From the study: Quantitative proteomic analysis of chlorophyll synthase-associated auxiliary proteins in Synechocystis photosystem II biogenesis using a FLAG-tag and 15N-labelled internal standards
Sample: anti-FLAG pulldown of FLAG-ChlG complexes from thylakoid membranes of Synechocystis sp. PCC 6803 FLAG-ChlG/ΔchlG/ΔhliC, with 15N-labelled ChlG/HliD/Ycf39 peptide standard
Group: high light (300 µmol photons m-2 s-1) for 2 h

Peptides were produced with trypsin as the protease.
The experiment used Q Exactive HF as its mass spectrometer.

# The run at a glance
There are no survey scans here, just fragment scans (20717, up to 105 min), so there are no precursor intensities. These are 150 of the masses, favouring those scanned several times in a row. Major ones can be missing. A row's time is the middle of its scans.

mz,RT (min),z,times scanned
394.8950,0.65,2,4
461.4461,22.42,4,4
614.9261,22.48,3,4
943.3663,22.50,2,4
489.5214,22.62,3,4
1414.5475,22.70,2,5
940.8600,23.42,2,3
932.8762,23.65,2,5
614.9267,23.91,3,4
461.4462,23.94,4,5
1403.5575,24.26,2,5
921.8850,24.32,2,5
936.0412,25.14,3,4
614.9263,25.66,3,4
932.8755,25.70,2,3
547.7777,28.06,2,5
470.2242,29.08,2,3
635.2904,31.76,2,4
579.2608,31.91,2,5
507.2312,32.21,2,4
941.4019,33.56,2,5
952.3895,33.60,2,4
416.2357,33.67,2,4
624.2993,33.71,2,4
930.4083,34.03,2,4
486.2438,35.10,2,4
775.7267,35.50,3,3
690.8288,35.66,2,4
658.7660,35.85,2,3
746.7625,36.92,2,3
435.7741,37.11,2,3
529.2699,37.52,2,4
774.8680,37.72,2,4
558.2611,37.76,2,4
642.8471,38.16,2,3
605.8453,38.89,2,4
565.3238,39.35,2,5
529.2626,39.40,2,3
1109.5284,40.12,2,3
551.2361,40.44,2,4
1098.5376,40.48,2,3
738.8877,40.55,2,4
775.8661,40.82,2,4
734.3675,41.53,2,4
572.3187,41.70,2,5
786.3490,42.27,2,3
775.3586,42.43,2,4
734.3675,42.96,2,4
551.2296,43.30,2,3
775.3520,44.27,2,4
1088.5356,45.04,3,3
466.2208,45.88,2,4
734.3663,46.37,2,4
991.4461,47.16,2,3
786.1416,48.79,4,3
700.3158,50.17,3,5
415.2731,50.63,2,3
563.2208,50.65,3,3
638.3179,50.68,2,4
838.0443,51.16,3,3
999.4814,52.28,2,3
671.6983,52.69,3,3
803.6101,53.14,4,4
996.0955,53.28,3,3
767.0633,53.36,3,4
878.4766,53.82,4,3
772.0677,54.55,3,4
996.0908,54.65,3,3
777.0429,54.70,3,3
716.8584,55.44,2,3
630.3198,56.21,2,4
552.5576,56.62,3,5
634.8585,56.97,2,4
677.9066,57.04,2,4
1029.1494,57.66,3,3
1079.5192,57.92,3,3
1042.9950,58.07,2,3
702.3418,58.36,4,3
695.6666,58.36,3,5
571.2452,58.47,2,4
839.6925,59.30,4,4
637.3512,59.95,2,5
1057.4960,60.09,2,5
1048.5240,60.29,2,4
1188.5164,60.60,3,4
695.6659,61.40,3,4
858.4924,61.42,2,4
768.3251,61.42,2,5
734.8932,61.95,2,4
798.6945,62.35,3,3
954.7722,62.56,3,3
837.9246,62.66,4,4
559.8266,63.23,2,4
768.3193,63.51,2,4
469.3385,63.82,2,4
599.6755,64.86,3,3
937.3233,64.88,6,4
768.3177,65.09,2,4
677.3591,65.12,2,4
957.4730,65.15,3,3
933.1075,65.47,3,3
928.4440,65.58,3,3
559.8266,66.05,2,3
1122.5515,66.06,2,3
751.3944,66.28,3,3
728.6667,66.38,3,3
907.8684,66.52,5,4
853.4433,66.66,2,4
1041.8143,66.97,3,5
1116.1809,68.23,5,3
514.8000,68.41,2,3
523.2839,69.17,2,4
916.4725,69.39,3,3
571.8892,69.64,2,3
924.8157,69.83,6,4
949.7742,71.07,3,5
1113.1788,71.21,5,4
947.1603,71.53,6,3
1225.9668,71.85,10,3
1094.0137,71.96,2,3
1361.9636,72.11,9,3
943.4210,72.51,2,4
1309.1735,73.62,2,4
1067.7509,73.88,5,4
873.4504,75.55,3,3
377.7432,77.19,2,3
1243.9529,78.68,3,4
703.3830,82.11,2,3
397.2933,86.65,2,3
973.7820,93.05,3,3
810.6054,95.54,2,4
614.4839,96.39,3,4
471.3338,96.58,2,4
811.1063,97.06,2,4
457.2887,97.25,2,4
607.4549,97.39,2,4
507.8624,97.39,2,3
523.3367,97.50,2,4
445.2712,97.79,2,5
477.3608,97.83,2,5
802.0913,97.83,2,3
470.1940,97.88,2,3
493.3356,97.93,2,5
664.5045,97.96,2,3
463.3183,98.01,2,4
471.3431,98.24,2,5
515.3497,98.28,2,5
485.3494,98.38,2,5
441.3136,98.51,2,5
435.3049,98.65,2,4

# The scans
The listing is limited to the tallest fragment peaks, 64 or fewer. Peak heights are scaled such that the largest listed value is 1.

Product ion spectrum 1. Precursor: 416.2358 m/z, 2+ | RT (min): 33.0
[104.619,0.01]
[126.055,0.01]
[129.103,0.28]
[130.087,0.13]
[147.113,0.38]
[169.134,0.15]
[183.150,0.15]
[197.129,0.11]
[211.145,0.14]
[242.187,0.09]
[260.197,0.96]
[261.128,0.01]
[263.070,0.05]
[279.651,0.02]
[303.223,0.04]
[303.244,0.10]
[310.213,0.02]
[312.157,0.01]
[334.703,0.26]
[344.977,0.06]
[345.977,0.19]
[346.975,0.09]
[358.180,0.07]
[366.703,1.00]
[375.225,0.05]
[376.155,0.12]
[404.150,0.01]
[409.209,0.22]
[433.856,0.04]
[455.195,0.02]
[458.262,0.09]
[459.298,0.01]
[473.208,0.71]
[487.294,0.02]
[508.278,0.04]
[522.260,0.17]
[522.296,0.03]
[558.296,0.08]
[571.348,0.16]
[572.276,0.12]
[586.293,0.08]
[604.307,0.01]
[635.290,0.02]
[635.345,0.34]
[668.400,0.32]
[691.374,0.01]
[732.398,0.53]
Fragment annotation:
mz,ion
147.113,y1 +K
260.197,y2 +I
375.225,y3 +D
522.260,y4 +M[Oxidation]
635.345,y5 +L
732.398,y6 +P
366.703,y6++
197.129,b2 +VP
310.213,b3 +L
572.276,b5 +M[Oxidation]D
129.103,y1-H2O
130.087,y1-NH3
242.187,y2-H2O
458.262,y4-CH4SO
571.348,y5-CH4SO
668.400,y6-CH4SO
334.703,y6-CH4SO++
508.278,b5-CH4SO
169.134,a2
183.150,internal PL-CO
211.145,internal PL
261.128,internal LM[Oxidation]
263.070,internal M[Oxidation]D
358.180,internal PLM[Oxidation]
376.155,internal LM[Oxidation]D
473.208,internal PLM[Oxidation]D
586.293,internal PLM[Oxidation]DI
Peptide candidates:
  VPLM[Oxidation]DIK (prob. 99%)
Source protein: Photosystem II assembly factor Ycf39 (ycf39, P74429)

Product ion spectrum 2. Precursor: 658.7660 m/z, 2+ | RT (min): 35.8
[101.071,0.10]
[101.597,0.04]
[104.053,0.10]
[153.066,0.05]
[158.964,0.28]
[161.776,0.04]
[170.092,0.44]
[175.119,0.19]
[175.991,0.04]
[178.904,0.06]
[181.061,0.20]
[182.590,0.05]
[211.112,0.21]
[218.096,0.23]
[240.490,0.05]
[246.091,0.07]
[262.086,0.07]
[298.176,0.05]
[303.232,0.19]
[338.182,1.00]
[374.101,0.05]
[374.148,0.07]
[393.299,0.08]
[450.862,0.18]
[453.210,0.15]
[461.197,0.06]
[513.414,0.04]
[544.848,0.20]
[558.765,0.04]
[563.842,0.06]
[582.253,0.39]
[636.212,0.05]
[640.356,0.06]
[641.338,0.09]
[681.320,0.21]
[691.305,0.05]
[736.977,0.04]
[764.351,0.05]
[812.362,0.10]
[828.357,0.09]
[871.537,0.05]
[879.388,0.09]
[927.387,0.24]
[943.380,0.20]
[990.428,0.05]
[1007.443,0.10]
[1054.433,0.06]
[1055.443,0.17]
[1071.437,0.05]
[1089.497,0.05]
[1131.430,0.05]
Fragment annotation:
mz,ion
175.119,y1 +R
338.182,y2 +Y
453.210,y3 +D
582.253,y4 +E
681.320,y5 +V
828.357,y6 +M[Oxidation]
943.380,y7 +D
1071.437,y8 +Q
246.091,b2 +NM
374.148,b3 +Q
636.212,b5 +DM[Oxidation]
879.388,y7-CH4SO
1007.443,y8-CH4SO
218.096,a2
101.071,Q immonium
104.053,M immonium
Peptide candidates:
  NMQDM[Oxidation]VEDYR (prob. 85%)
  NM[Oxidation]QDMVEDYR (prob. 10%)
Source protein: Keratin, type II cytoskeletal 1 (KRT1, P04264, Homo sapiens) (or a close relative), a common contaminant

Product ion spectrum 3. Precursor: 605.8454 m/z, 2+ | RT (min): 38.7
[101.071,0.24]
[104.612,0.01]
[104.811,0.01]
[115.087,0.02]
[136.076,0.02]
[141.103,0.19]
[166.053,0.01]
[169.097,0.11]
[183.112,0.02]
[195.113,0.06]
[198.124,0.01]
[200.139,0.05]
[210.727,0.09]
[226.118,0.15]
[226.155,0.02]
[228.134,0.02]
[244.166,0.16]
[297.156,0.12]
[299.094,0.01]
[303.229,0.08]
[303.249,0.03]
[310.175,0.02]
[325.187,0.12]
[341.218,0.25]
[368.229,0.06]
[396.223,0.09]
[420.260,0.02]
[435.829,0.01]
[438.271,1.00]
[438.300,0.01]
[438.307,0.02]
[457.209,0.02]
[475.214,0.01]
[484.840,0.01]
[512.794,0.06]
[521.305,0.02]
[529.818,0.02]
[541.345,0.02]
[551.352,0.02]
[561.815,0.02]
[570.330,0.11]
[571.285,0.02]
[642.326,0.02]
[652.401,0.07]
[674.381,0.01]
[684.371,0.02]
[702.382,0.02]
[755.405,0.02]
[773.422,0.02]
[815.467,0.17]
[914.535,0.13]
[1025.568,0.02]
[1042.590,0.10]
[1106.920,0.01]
Fragment annotation:
mz,ion
244.166,y2 +PK
341.218,y3 +P
438.271,y4 +P
551.352,y5 +I
652.401,y6 +T
815.467,y7 +Y
914.535,y8 +V
1042.590,y9 +Q
570.330,y10++ +P
169.097,b2 +AP
297.156,b3 +Q
396.223,b4 +V
773.422,b7 +YTI
226.155,y2-H2O
420.260,y4-H2O
1025.568,y9-NH3
512.794,y9-H2O++
561.815,y10-NH3++
642.326,b6-H2O
755.405,b7-H2O
141.103,a2
368.229,a4
195.113,internal PP
198.124,internal PQ-CO
200.139,internal QV-CO
226.118,internal PQ
228.134,internal QV
325.187,internal PQV
702.382,internal PQVYTI
101.071,Q immonium
136.076,Y immonium
Peptide candidates:
  APQVYTIPPPK (prob. 99%)

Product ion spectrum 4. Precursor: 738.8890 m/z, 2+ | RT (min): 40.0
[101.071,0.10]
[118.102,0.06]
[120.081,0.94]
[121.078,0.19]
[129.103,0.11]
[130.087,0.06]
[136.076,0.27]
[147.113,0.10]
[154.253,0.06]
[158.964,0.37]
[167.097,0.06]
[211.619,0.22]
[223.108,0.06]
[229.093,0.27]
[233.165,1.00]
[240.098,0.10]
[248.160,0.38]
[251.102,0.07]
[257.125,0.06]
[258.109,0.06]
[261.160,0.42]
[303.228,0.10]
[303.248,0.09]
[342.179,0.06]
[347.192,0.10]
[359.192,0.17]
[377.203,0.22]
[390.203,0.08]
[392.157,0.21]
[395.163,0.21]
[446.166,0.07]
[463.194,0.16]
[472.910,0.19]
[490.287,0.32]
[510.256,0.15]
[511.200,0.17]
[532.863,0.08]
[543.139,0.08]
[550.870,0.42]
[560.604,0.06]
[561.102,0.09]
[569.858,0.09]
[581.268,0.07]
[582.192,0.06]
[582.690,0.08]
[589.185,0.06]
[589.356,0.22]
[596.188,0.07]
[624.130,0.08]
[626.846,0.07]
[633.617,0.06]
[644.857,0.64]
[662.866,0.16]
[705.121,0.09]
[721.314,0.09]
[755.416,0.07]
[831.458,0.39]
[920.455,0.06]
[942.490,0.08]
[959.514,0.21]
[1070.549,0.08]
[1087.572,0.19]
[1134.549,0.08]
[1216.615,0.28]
Fragment annotation:
mz,ion
147.113,y1 +K
248.160,y2 +T
377.203,y3 +E
490.287,y4 +L
589.356,y5 +V
831.458,y7 +NQ
959.514,y8 +Q
1087.572,y9 +Q
1216.615,y10 +E
261.160,b2 +FL
390.203,b3 +E
129.103,y1-H2O
130.087,y1-NH3
359.192,y3-H2O
942.490,y8-NH3
1070.549,y9-NH3
233.165,a2
240.098,internal EQ-H2O
257.125,internal QQ
258.109,internal EQ
342.179,internal NQV
101.071,Q immonium
120.081,F immonium
Peptide candidates:
  FLEQQNQVLETK (prob. 99%)

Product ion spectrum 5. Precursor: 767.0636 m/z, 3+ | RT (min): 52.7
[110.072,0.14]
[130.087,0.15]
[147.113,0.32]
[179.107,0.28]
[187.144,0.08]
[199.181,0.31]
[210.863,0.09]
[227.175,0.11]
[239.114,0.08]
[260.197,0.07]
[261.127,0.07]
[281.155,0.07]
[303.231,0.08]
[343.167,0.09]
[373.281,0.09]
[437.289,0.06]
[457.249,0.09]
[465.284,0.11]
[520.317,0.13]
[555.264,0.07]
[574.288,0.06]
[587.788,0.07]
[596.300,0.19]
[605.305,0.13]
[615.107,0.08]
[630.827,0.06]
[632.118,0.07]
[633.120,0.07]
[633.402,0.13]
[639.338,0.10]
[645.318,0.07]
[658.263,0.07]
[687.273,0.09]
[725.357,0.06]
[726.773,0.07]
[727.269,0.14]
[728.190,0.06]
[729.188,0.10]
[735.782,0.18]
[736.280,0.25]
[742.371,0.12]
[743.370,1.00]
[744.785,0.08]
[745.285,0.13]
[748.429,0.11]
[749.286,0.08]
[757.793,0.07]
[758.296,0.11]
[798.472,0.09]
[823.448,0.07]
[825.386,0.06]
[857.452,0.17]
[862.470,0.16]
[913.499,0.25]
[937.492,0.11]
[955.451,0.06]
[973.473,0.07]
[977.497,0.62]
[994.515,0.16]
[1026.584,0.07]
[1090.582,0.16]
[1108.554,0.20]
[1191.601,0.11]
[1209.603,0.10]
Fragment annotation:
mz,ion
147.113,y1 +K
260.197,y2 +I
373.281,y3 +L
187.144,y3++
520.317,y4 +M[Oxidation]
633.402,y5 +I
748.429,y6 +D
862.470,y7 +N
977.497,y8 +D
1090.582,y9 +L
227.175,b2 +II
465.284,b4 +TH
823.448,b7 +PNF
937.492,b8 +N
994.515,b9 +G
1108.554,b10 +N
1209.603,b11 +T
605.305,b11++
130.087,y1-NH3
798.472,y7-CH4SO
913.499,y8-CH4SO
1026.584,y9-CH4SO
1191.601,b11-H2O
596.300,b11-H2O++
825.386,b15-NH3++
955.451,b17-NH3++
199.181,a2
437.289,a4
239.114,internal TH
261.127,internal IM[Oxidation]
110.072,H immonium
Peptide candidates:
  IITHPNFNGNTLDNDIM[Oxidation]LIK (prob. 99%)
Source protein: Trypsin (P00761, Sus scrofa), a common contaminant

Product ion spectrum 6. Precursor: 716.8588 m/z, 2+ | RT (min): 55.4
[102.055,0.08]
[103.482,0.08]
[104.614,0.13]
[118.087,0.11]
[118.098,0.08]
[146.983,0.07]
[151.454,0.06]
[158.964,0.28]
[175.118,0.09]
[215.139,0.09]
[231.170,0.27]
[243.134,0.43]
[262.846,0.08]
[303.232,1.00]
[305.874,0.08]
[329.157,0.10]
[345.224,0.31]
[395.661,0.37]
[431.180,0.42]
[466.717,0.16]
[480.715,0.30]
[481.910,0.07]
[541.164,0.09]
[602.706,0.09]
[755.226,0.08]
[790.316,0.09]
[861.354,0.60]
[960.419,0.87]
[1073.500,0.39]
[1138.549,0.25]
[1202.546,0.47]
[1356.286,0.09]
Fragment annotation:
mz,ion
118.087,y1 +V
231.170,y2 +L
329.157,b3 +RGD
790.316,b7
395.661,b7++
861.354,b8 +A
431.180,b8++
960.419,b9 +V
480.715,b9++
1073.500,b10 +I
1202.546,b11 +E
1138.549,b11-CH4SO
215.139,internal IE-CO
243.134,internal IE
102.055,E immonium
Peptide candidates:
  RGDNAEM[Oxidation]AVIELV (prob. 99%)
Source protein: Large ribosomal subunit protein bL17 (rplQ, P73296)

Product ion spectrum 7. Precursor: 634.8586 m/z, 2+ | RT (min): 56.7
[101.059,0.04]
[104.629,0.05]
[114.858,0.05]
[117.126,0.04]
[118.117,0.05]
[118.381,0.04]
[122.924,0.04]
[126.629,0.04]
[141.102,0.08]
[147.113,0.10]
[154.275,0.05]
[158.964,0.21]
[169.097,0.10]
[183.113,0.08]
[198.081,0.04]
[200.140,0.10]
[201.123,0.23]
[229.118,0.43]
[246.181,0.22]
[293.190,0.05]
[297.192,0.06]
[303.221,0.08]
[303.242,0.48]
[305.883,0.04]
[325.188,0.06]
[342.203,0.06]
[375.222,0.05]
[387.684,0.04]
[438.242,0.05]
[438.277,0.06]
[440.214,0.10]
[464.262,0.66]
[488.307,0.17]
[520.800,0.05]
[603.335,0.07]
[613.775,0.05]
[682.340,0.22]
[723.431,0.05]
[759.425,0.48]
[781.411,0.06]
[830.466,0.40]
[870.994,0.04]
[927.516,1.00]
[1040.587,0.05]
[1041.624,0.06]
Fragment annotation:
mz,ion
147.113,y1 +K
246.181,y2 +V
375.222,y3 +E
488.307,y4 +I
603.335,y5 +D
759.425,y7 +GV
830.466,y8 +A
927.516,y9 +P
464.262,y9++
1040.587,y10 +L
520.800,y10++
229.118,b2 +LD
342.203,b3 +L
781.411,b8
201.123,a2
141.102,internal PA-CO
169.097,internal PA
325.188,internal PAGV
440.214,internal PAGVD
Peptide candidates:
  LDLPAGVDIEVK (prob. 99%)
Source protein: Small ribosomal subunit protein uS10 (rpsJ, P74226)

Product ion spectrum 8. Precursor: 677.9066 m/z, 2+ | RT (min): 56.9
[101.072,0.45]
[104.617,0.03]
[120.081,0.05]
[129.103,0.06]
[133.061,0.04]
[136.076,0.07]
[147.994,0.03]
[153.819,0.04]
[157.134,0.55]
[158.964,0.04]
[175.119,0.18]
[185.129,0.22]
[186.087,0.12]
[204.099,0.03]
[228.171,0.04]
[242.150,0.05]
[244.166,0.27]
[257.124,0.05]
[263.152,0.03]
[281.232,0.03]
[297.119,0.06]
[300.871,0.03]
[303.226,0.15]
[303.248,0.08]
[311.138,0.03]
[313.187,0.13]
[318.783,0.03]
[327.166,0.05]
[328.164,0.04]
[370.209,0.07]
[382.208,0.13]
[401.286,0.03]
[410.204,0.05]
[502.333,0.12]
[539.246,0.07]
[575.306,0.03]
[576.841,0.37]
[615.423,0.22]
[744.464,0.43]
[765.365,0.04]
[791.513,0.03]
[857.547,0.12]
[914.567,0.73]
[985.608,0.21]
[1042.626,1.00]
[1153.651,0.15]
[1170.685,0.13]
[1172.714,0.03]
Fragment annotation:
mz,ion
175.119,y1 +R
401.286,y3 +LI
502.333,y4 +T
615.423,y5 +I
744.464,y6 +E
857.547,y7 +L
914.567,y8 +G
985.608,y9 +A
1042.626,y10 +G
1170.685,y11 +Q
185.129,b2 +AL
313.187,b3 +Q
370.209,b4 +G
1153.651,y11-NH3
576.841,y11-H2O++
157.134,a2
186.087,internal QG
242.150,internal LQ
257.124,internal QGA
101.072,Q immonium
Peptide candidates:
  ALQGAGLEITLIR (prob. 99%)
Source protein: Small ribosomal subunit protein uS11 (rpsK, P73298)

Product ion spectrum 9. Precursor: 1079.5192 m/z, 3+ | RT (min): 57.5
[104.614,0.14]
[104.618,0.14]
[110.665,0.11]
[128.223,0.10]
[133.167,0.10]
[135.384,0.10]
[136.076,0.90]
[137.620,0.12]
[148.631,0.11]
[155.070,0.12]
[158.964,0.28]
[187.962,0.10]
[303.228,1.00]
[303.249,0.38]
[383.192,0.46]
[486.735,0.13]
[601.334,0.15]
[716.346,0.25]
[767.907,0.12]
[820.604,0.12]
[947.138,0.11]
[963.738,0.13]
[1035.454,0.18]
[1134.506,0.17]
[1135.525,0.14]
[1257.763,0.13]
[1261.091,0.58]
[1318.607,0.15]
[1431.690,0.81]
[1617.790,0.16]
Fragment annotation:
mz,ion
1035.454,y9
1134.506,y10 +V
1431.690,y13 +PSI
716.346,y13++
1261.091,y23++
1318.607,y24++ +D
601.334,b6
383.192,internal PAVD
136.076,Y immonium
Peptide candidates:
  GIYPAVDPLDSTSTM[Oxidation]LQPSIVGSEHYDTAR (prob. 60%)
  other (prob. 40%)
Source protein: ATP synthase subunit beta (atpD, P26527), if the peptide is right

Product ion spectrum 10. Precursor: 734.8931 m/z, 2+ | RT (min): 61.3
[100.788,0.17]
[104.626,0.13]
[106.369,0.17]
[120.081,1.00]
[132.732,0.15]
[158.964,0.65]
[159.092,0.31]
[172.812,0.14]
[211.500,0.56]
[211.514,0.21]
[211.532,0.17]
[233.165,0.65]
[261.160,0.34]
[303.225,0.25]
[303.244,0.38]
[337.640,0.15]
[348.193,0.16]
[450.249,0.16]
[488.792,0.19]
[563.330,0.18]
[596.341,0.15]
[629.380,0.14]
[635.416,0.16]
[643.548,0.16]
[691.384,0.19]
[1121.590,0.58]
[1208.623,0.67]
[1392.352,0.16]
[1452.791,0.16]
Fragment annotation:
mz,ion
450.249,y4
563.330,y5 +I
691.384,y6 +Q
1121.590,y10
1208.623,y11 +S
261.160,b2 +FL
348.193,b3 +S
233.165,a2
120.081,F immonium
Peptide candidates:
  FLSSTELQIAFGR (prob. 90%)
Source protein: C-phycocyanin alpha subunit (cpcA, Q54715)

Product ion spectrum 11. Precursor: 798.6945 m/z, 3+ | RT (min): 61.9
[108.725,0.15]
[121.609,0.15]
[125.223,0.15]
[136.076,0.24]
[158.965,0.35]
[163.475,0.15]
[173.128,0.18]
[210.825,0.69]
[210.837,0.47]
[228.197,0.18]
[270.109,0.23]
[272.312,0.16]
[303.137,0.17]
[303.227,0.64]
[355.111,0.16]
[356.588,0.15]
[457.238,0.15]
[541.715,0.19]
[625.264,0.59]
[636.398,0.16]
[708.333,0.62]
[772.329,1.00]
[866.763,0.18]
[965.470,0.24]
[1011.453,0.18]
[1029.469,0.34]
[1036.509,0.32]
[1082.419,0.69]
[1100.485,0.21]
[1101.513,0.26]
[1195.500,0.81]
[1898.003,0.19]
Fragment annotation:
mz,ion
625.264,y5
772.329,y6 +F
1029.469,y9 +GTV
1100.485,y10 +A
1082.419,b9
541.715,b9++
1195.500,b10 +I
708.333,y6-CH4SO
965.470,y9-CH4SO
1011.453,y9-H2O
1036.509,y10-CH4SO
270.109,internal PGD
136.076,Y immonium
Peptide candidates:
  YDYHFSPGDIVAGTVFSM[Oxidation]ESR (prob. 90%)
Source protein: Small ribosomal subunit protein bS1A (rps1A, P73530)

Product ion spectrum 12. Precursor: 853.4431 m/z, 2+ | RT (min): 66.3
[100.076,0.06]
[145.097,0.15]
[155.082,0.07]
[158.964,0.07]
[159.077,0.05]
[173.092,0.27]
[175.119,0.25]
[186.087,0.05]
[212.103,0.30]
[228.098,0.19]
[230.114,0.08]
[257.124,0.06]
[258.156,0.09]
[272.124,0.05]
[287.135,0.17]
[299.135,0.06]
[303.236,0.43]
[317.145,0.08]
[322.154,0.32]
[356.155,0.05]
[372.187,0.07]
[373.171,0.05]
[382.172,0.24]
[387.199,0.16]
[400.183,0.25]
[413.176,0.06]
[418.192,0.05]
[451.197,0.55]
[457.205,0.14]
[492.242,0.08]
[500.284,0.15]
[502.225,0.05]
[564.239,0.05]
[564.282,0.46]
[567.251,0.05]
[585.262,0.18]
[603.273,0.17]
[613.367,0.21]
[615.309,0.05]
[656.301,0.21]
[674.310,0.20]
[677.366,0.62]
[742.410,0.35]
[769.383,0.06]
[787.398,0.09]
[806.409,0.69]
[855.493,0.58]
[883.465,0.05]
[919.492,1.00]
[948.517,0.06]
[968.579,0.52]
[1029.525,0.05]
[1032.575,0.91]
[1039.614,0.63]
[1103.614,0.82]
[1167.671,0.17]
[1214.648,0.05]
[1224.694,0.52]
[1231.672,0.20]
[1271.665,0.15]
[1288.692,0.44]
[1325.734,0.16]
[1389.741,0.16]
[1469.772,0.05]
Fragment annotation:
mz,ion
175.119,y1 +R
322.154,y2 +M[Oxidation]
451.197,y3 +E
564.282,y4 +L
677.366,y5 +L
806.409,y6 +E
919.492,y7 +L
1032.575,y8 +L
1103.614,y9 +A
1231.672,y10 +Q
1288.692,y11 +G
1389.741,y12 +T
173.092,b2 +AT
230.114,b3 +G
317.145,b4 +S
418.192,b5 +T
603.273,b7 +GQ
674.310,b8 +A
787.398,b9 +L
1029.525,b11 +LE
258.156,y2-CH4SO
387.199,y3-CH4SO
500.284,y4-CH4SO
613.367,y5-CH4SO
742.410,y6-CH4SO
855.493,y7-CH4SO
968.579,y8-CH4SO
1039.614,y9-CH4SO
1167.671,y10-CH4SO
1214.648,y10-NH3
1224.694,y11-CH4SO
1271.665,y11-NH3
1325.734,y12-CH4SO
155.082,b2-H2O
212.103,b3-H2O
299.135,b4-H2O
400.183,b5-H2O
457.205,b6-H2O
585.262,b7-H2O
656.301,b8-H2O
769.383,b9-H2O
145.097,a2
159.077,internal TG
186.087,internal GQ
257.124,internal GQA
287.135,internal TGQ
Peptide candidates:
  ATGSTGQALLELLEM[Oxidation]R (prob. 99%)
Source protein: Small ribosomal subunit protein uS4 (rpsD, P48939)

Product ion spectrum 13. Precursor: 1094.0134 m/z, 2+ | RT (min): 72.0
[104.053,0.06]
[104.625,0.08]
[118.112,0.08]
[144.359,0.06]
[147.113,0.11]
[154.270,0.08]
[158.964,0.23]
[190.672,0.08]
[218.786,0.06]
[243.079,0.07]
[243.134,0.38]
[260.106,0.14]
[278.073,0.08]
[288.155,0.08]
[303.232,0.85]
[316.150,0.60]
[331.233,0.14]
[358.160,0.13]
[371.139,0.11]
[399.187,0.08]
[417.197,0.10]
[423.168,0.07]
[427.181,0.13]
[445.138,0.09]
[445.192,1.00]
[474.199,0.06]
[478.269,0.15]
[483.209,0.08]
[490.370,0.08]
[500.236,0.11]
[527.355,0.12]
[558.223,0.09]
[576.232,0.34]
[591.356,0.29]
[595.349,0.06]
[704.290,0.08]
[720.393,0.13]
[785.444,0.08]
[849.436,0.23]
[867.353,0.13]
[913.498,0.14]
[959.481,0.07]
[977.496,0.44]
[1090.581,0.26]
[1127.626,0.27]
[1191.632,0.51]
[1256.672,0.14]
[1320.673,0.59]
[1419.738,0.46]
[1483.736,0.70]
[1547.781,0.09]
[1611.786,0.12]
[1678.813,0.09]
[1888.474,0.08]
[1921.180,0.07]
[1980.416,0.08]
Fragment annotation:
mz,ion
147.113,y1 +K
331.233,y3 +AL
478.269,y4 +M[Oxidation]
591.356,y5 +L
720.393,y6 +E
849.436,y7 +E
977.496,y8 +Q
1090.581,y9 +L
1191.632,y10 +T
1320.673,y11 +E
1483.736,y12 +Y
1611.786,y13 +Q
316.150,b3 +SDL
445.192,b4 +E
576.232,b5 +M
704.290,b6 +Q
867.353,b7 +Y
527.355,y5-CH4SO
785.444,y7-CH4SO
913.498,y8-CH4SO
959.481,y8-H2O
1127.626,y10-CH4SO
1256.672,y11-CH4SO
1419.738,y12-CH4SO
427.181,b4-H2O
558.223,b5-H2O
288.155,a3
417.197,a4
243.134,internal LE
260.106,internal MQ
358.160,internal DLE
423.168,internal MQY
500.236,internal LQEE
104.053,M immonium
Peptide candidates:
  SDLEMQYETLQEELM[Oxidation]ALK (prob. 99%)
Source protein: Keratin, type I cytoskeletal 9 (KRT9, P35527, Homo sapiens) (or a close relative), a common contaminant

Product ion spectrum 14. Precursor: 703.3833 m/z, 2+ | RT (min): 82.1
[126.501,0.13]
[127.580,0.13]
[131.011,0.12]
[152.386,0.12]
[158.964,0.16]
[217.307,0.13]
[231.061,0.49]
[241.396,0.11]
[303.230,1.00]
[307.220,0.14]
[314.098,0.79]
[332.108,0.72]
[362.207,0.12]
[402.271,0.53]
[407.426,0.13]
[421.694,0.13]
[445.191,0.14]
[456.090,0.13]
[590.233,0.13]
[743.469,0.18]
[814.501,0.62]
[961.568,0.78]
Fragment annotation:
mz,ion
402.271,y4
743.469,y7 +LID
814.501,y8 +A
961.568,y9 +F
231.061,b2 +DD
332.108,b3 +T
445.191,b4 +L
314.098,b3-H2O
362.207,internal TLF
Peptide candidates:
  DDTLFALIDGVVK (prob. 99%)
Source protein: Large ribosomal subunit protein bL27 (rpmA, P74267)

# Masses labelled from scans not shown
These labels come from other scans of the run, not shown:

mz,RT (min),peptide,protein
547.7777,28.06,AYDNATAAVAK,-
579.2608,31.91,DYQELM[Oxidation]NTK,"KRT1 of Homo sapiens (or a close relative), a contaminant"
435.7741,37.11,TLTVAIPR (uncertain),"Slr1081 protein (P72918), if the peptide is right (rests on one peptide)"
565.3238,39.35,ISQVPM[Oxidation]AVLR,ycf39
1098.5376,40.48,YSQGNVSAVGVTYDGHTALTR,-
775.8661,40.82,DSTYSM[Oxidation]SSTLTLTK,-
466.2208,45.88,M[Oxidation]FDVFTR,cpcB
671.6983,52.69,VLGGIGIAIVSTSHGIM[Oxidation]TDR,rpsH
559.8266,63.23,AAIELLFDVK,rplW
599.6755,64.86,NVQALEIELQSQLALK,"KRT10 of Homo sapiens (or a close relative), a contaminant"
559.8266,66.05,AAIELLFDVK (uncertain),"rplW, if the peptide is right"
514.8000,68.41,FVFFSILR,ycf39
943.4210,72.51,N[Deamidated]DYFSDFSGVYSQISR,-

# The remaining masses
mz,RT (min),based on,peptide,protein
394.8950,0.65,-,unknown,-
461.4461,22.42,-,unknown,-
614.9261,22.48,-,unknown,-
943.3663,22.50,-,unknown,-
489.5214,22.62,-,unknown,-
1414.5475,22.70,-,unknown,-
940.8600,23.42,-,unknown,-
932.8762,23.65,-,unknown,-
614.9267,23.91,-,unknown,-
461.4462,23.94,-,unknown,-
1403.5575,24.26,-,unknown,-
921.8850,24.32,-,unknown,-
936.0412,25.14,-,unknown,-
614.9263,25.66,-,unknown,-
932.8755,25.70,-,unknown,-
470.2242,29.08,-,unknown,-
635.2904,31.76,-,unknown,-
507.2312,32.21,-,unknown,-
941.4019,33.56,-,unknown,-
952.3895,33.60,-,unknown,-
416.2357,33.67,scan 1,VPLM[Oxidation]DIK,ycf39
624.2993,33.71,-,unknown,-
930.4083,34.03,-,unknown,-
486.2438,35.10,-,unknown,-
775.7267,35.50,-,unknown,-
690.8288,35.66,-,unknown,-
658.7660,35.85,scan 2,NMQDM[Oxidation]VEDYR (site uncertain),"KRT1 of Homo sapiens (or a close relative), a contaminant"
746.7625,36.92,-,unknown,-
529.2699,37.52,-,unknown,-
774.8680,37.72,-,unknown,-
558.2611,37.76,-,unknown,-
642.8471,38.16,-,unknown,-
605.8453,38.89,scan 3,APQVYTIPPPK,-
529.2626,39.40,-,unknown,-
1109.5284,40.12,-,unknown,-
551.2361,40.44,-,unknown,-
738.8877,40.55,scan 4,FLEQQNQVLETK,-
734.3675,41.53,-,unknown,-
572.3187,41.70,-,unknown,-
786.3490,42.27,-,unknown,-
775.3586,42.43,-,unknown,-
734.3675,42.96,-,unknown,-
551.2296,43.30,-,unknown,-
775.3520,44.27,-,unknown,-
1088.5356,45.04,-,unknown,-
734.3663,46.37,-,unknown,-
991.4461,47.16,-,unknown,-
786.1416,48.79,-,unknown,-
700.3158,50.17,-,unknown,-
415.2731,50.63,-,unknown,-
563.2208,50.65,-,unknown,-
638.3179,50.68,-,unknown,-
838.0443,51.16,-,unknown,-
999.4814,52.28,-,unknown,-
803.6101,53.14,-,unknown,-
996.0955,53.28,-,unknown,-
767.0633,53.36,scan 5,IITHPNFNGNTLDNDIM[Oxidation]LIK,"Trypsin (P00761) of Sus scrofa, a contaminant"
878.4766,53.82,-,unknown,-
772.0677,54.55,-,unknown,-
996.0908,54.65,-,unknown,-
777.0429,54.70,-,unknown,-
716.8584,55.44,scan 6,RGDNAEM[Oxidation]AVIELV,rplQ
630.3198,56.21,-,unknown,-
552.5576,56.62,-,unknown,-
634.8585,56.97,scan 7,LDLPAGVDIEVK,rpsJ
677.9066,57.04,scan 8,ALQGAGLEITLIR,rpsK
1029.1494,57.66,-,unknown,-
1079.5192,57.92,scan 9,GIYPAVDPLDSTSTM[Oxidation]LQPSIVGSEHYDTAR (uncertain),"atpD, if the peptide is right"
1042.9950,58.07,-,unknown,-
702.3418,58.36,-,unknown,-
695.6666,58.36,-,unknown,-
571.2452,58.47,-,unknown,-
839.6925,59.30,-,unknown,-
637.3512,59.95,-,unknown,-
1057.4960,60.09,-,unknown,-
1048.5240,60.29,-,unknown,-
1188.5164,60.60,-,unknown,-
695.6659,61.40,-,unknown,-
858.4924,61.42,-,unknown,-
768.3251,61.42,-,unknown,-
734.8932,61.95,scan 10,FLSSTELQIAFGR,cpcA
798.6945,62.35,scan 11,YDYHFSPGDIVAGTVFSM[Oxidation]ESR,rps1A
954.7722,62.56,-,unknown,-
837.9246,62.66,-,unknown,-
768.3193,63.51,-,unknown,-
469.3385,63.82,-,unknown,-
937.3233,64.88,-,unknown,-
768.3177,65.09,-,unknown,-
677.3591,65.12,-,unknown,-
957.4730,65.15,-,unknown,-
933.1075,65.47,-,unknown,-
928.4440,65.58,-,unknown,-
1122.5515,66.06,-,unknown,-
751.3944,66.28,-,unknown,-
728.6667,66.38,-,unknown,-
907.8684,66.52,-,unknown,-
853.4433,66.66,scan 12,ATGSTGQALLELLEM[Oxidation]R,rpsD
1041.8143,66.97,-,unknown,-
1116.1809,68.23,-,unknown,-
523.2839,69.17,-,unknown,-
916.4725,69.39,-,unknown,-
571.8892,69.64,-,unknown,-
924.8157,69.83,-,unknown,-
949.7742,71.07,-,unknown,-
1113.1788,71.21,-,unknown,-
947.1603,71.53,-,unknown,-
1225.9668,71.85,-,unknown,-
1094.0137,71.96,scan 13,SDLEMQYETLQEELM[Oxidation]ALK,"KRT9 of Homo sapiens (or a close relative), a contaminant"
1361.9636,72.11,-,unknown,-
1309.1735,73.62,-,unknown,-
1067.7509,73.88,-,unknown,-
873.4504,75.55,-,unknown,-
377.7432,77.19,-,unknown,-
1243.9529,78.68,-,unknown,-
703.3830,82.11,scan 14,DDTLFALIDGVVK,rpmA
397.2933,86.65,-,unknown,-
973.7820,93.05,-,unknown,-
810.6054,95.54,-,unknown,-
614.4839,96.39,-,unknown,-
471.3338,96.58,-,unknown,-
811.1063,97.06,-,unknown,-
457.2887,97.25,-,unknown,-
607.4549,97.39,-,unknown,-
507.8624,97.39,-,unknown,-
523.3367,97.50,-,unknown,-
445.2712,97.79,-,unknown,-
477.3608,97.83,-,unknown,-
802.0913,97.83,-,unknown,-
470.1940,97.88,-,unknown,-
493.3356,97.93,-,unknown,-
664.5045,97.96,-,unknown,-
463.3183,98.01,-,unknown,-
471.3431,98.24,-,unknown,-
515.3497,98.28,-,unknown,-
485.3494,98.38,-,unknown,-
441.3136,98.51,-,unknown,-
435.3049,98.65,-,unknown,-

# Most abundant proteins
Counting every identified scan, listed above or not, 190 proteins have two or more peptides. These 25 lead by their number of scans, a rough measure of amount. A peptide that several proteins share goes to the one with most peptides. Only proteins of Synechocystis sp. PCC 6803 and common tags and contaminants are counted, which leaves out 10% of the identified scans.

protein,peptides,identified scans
"Keratin, type II cytoskeletal 1 (KRT1, P04264, Homo sapiens), a common contaminant",29,87
"Keratin, type I cytoskeletal 9 (KRT9, P35527, Homo sapiens), a common contaminant",23,51
"Keratin, type I cytoskeletal 10 (KRT10, P13645, Homo sapiens), a common contaminant",30,49
"Photosystem II assembly factor Ycf39 (ycf39, P74429)",18,44
"ATP synthase subunit beta (atpD, P26527)",20,33
"Keratin, type II cytoskeletal 2 epidermal (KRT2, P35908, Homo sapiens), a common contaminant",25,30
"Polyribonucleotide nucleotidyltransferase (pnp, P72659)",18,23
"Keratin, type II cytoskeletal 5 (KRT5, P13647, Homo sapiens), a common contaminant",16,23
"Photosystem II CP43 reaction center protein (psbC, P09193)",14,22
"Small ribosomal subunit protein bS1A (rps1A, P73530)",13,22
"C-phycocyanin beta subunit (cpcB, Q54714)",9,21
"Photosystem I reaction center subunit III (psaF, P29256)",8,21
"C-phycocyanin alpha subunit (cpcA, Q54715)",7,20
"Photosystem II CP47 reaction center protein (psbB, P05429)",12,19
"Large ribosomal subunit protein uL5 (rplE, P73308)",11,19
"Small ribosomal subunit protein uS5 (rpsE, P73304)",11,18
"Ketol-acid reductoisomerase (NADP(+)) (ilvC, P29107)",13,17
"Photosystem I P700 chlorophyll a apoprotein A2 (psaB, P29255)",12,17
"Small ribosomal subunit protein uS11 (rpsK, P73298)",7,17
"Large ribosomal subunit protein uL1 (rplA, P36236)",7,17
"Small ribosomal subunit protein uS4 (rpsD, P48939)",9,16
"ATP-dependent zinc metalloprotease FtsH 2 (ftsH2, Q55700)",15,15
"Photosystem I P700 chlorophyll a apoprotein A1 (psaA, P29254)",9,15
"Small ribosomal subunit protein uS7 (rpsG, P74229)",8,15
"Small ribosomal subunit protein uS8 (rpsH, P73307)",6,15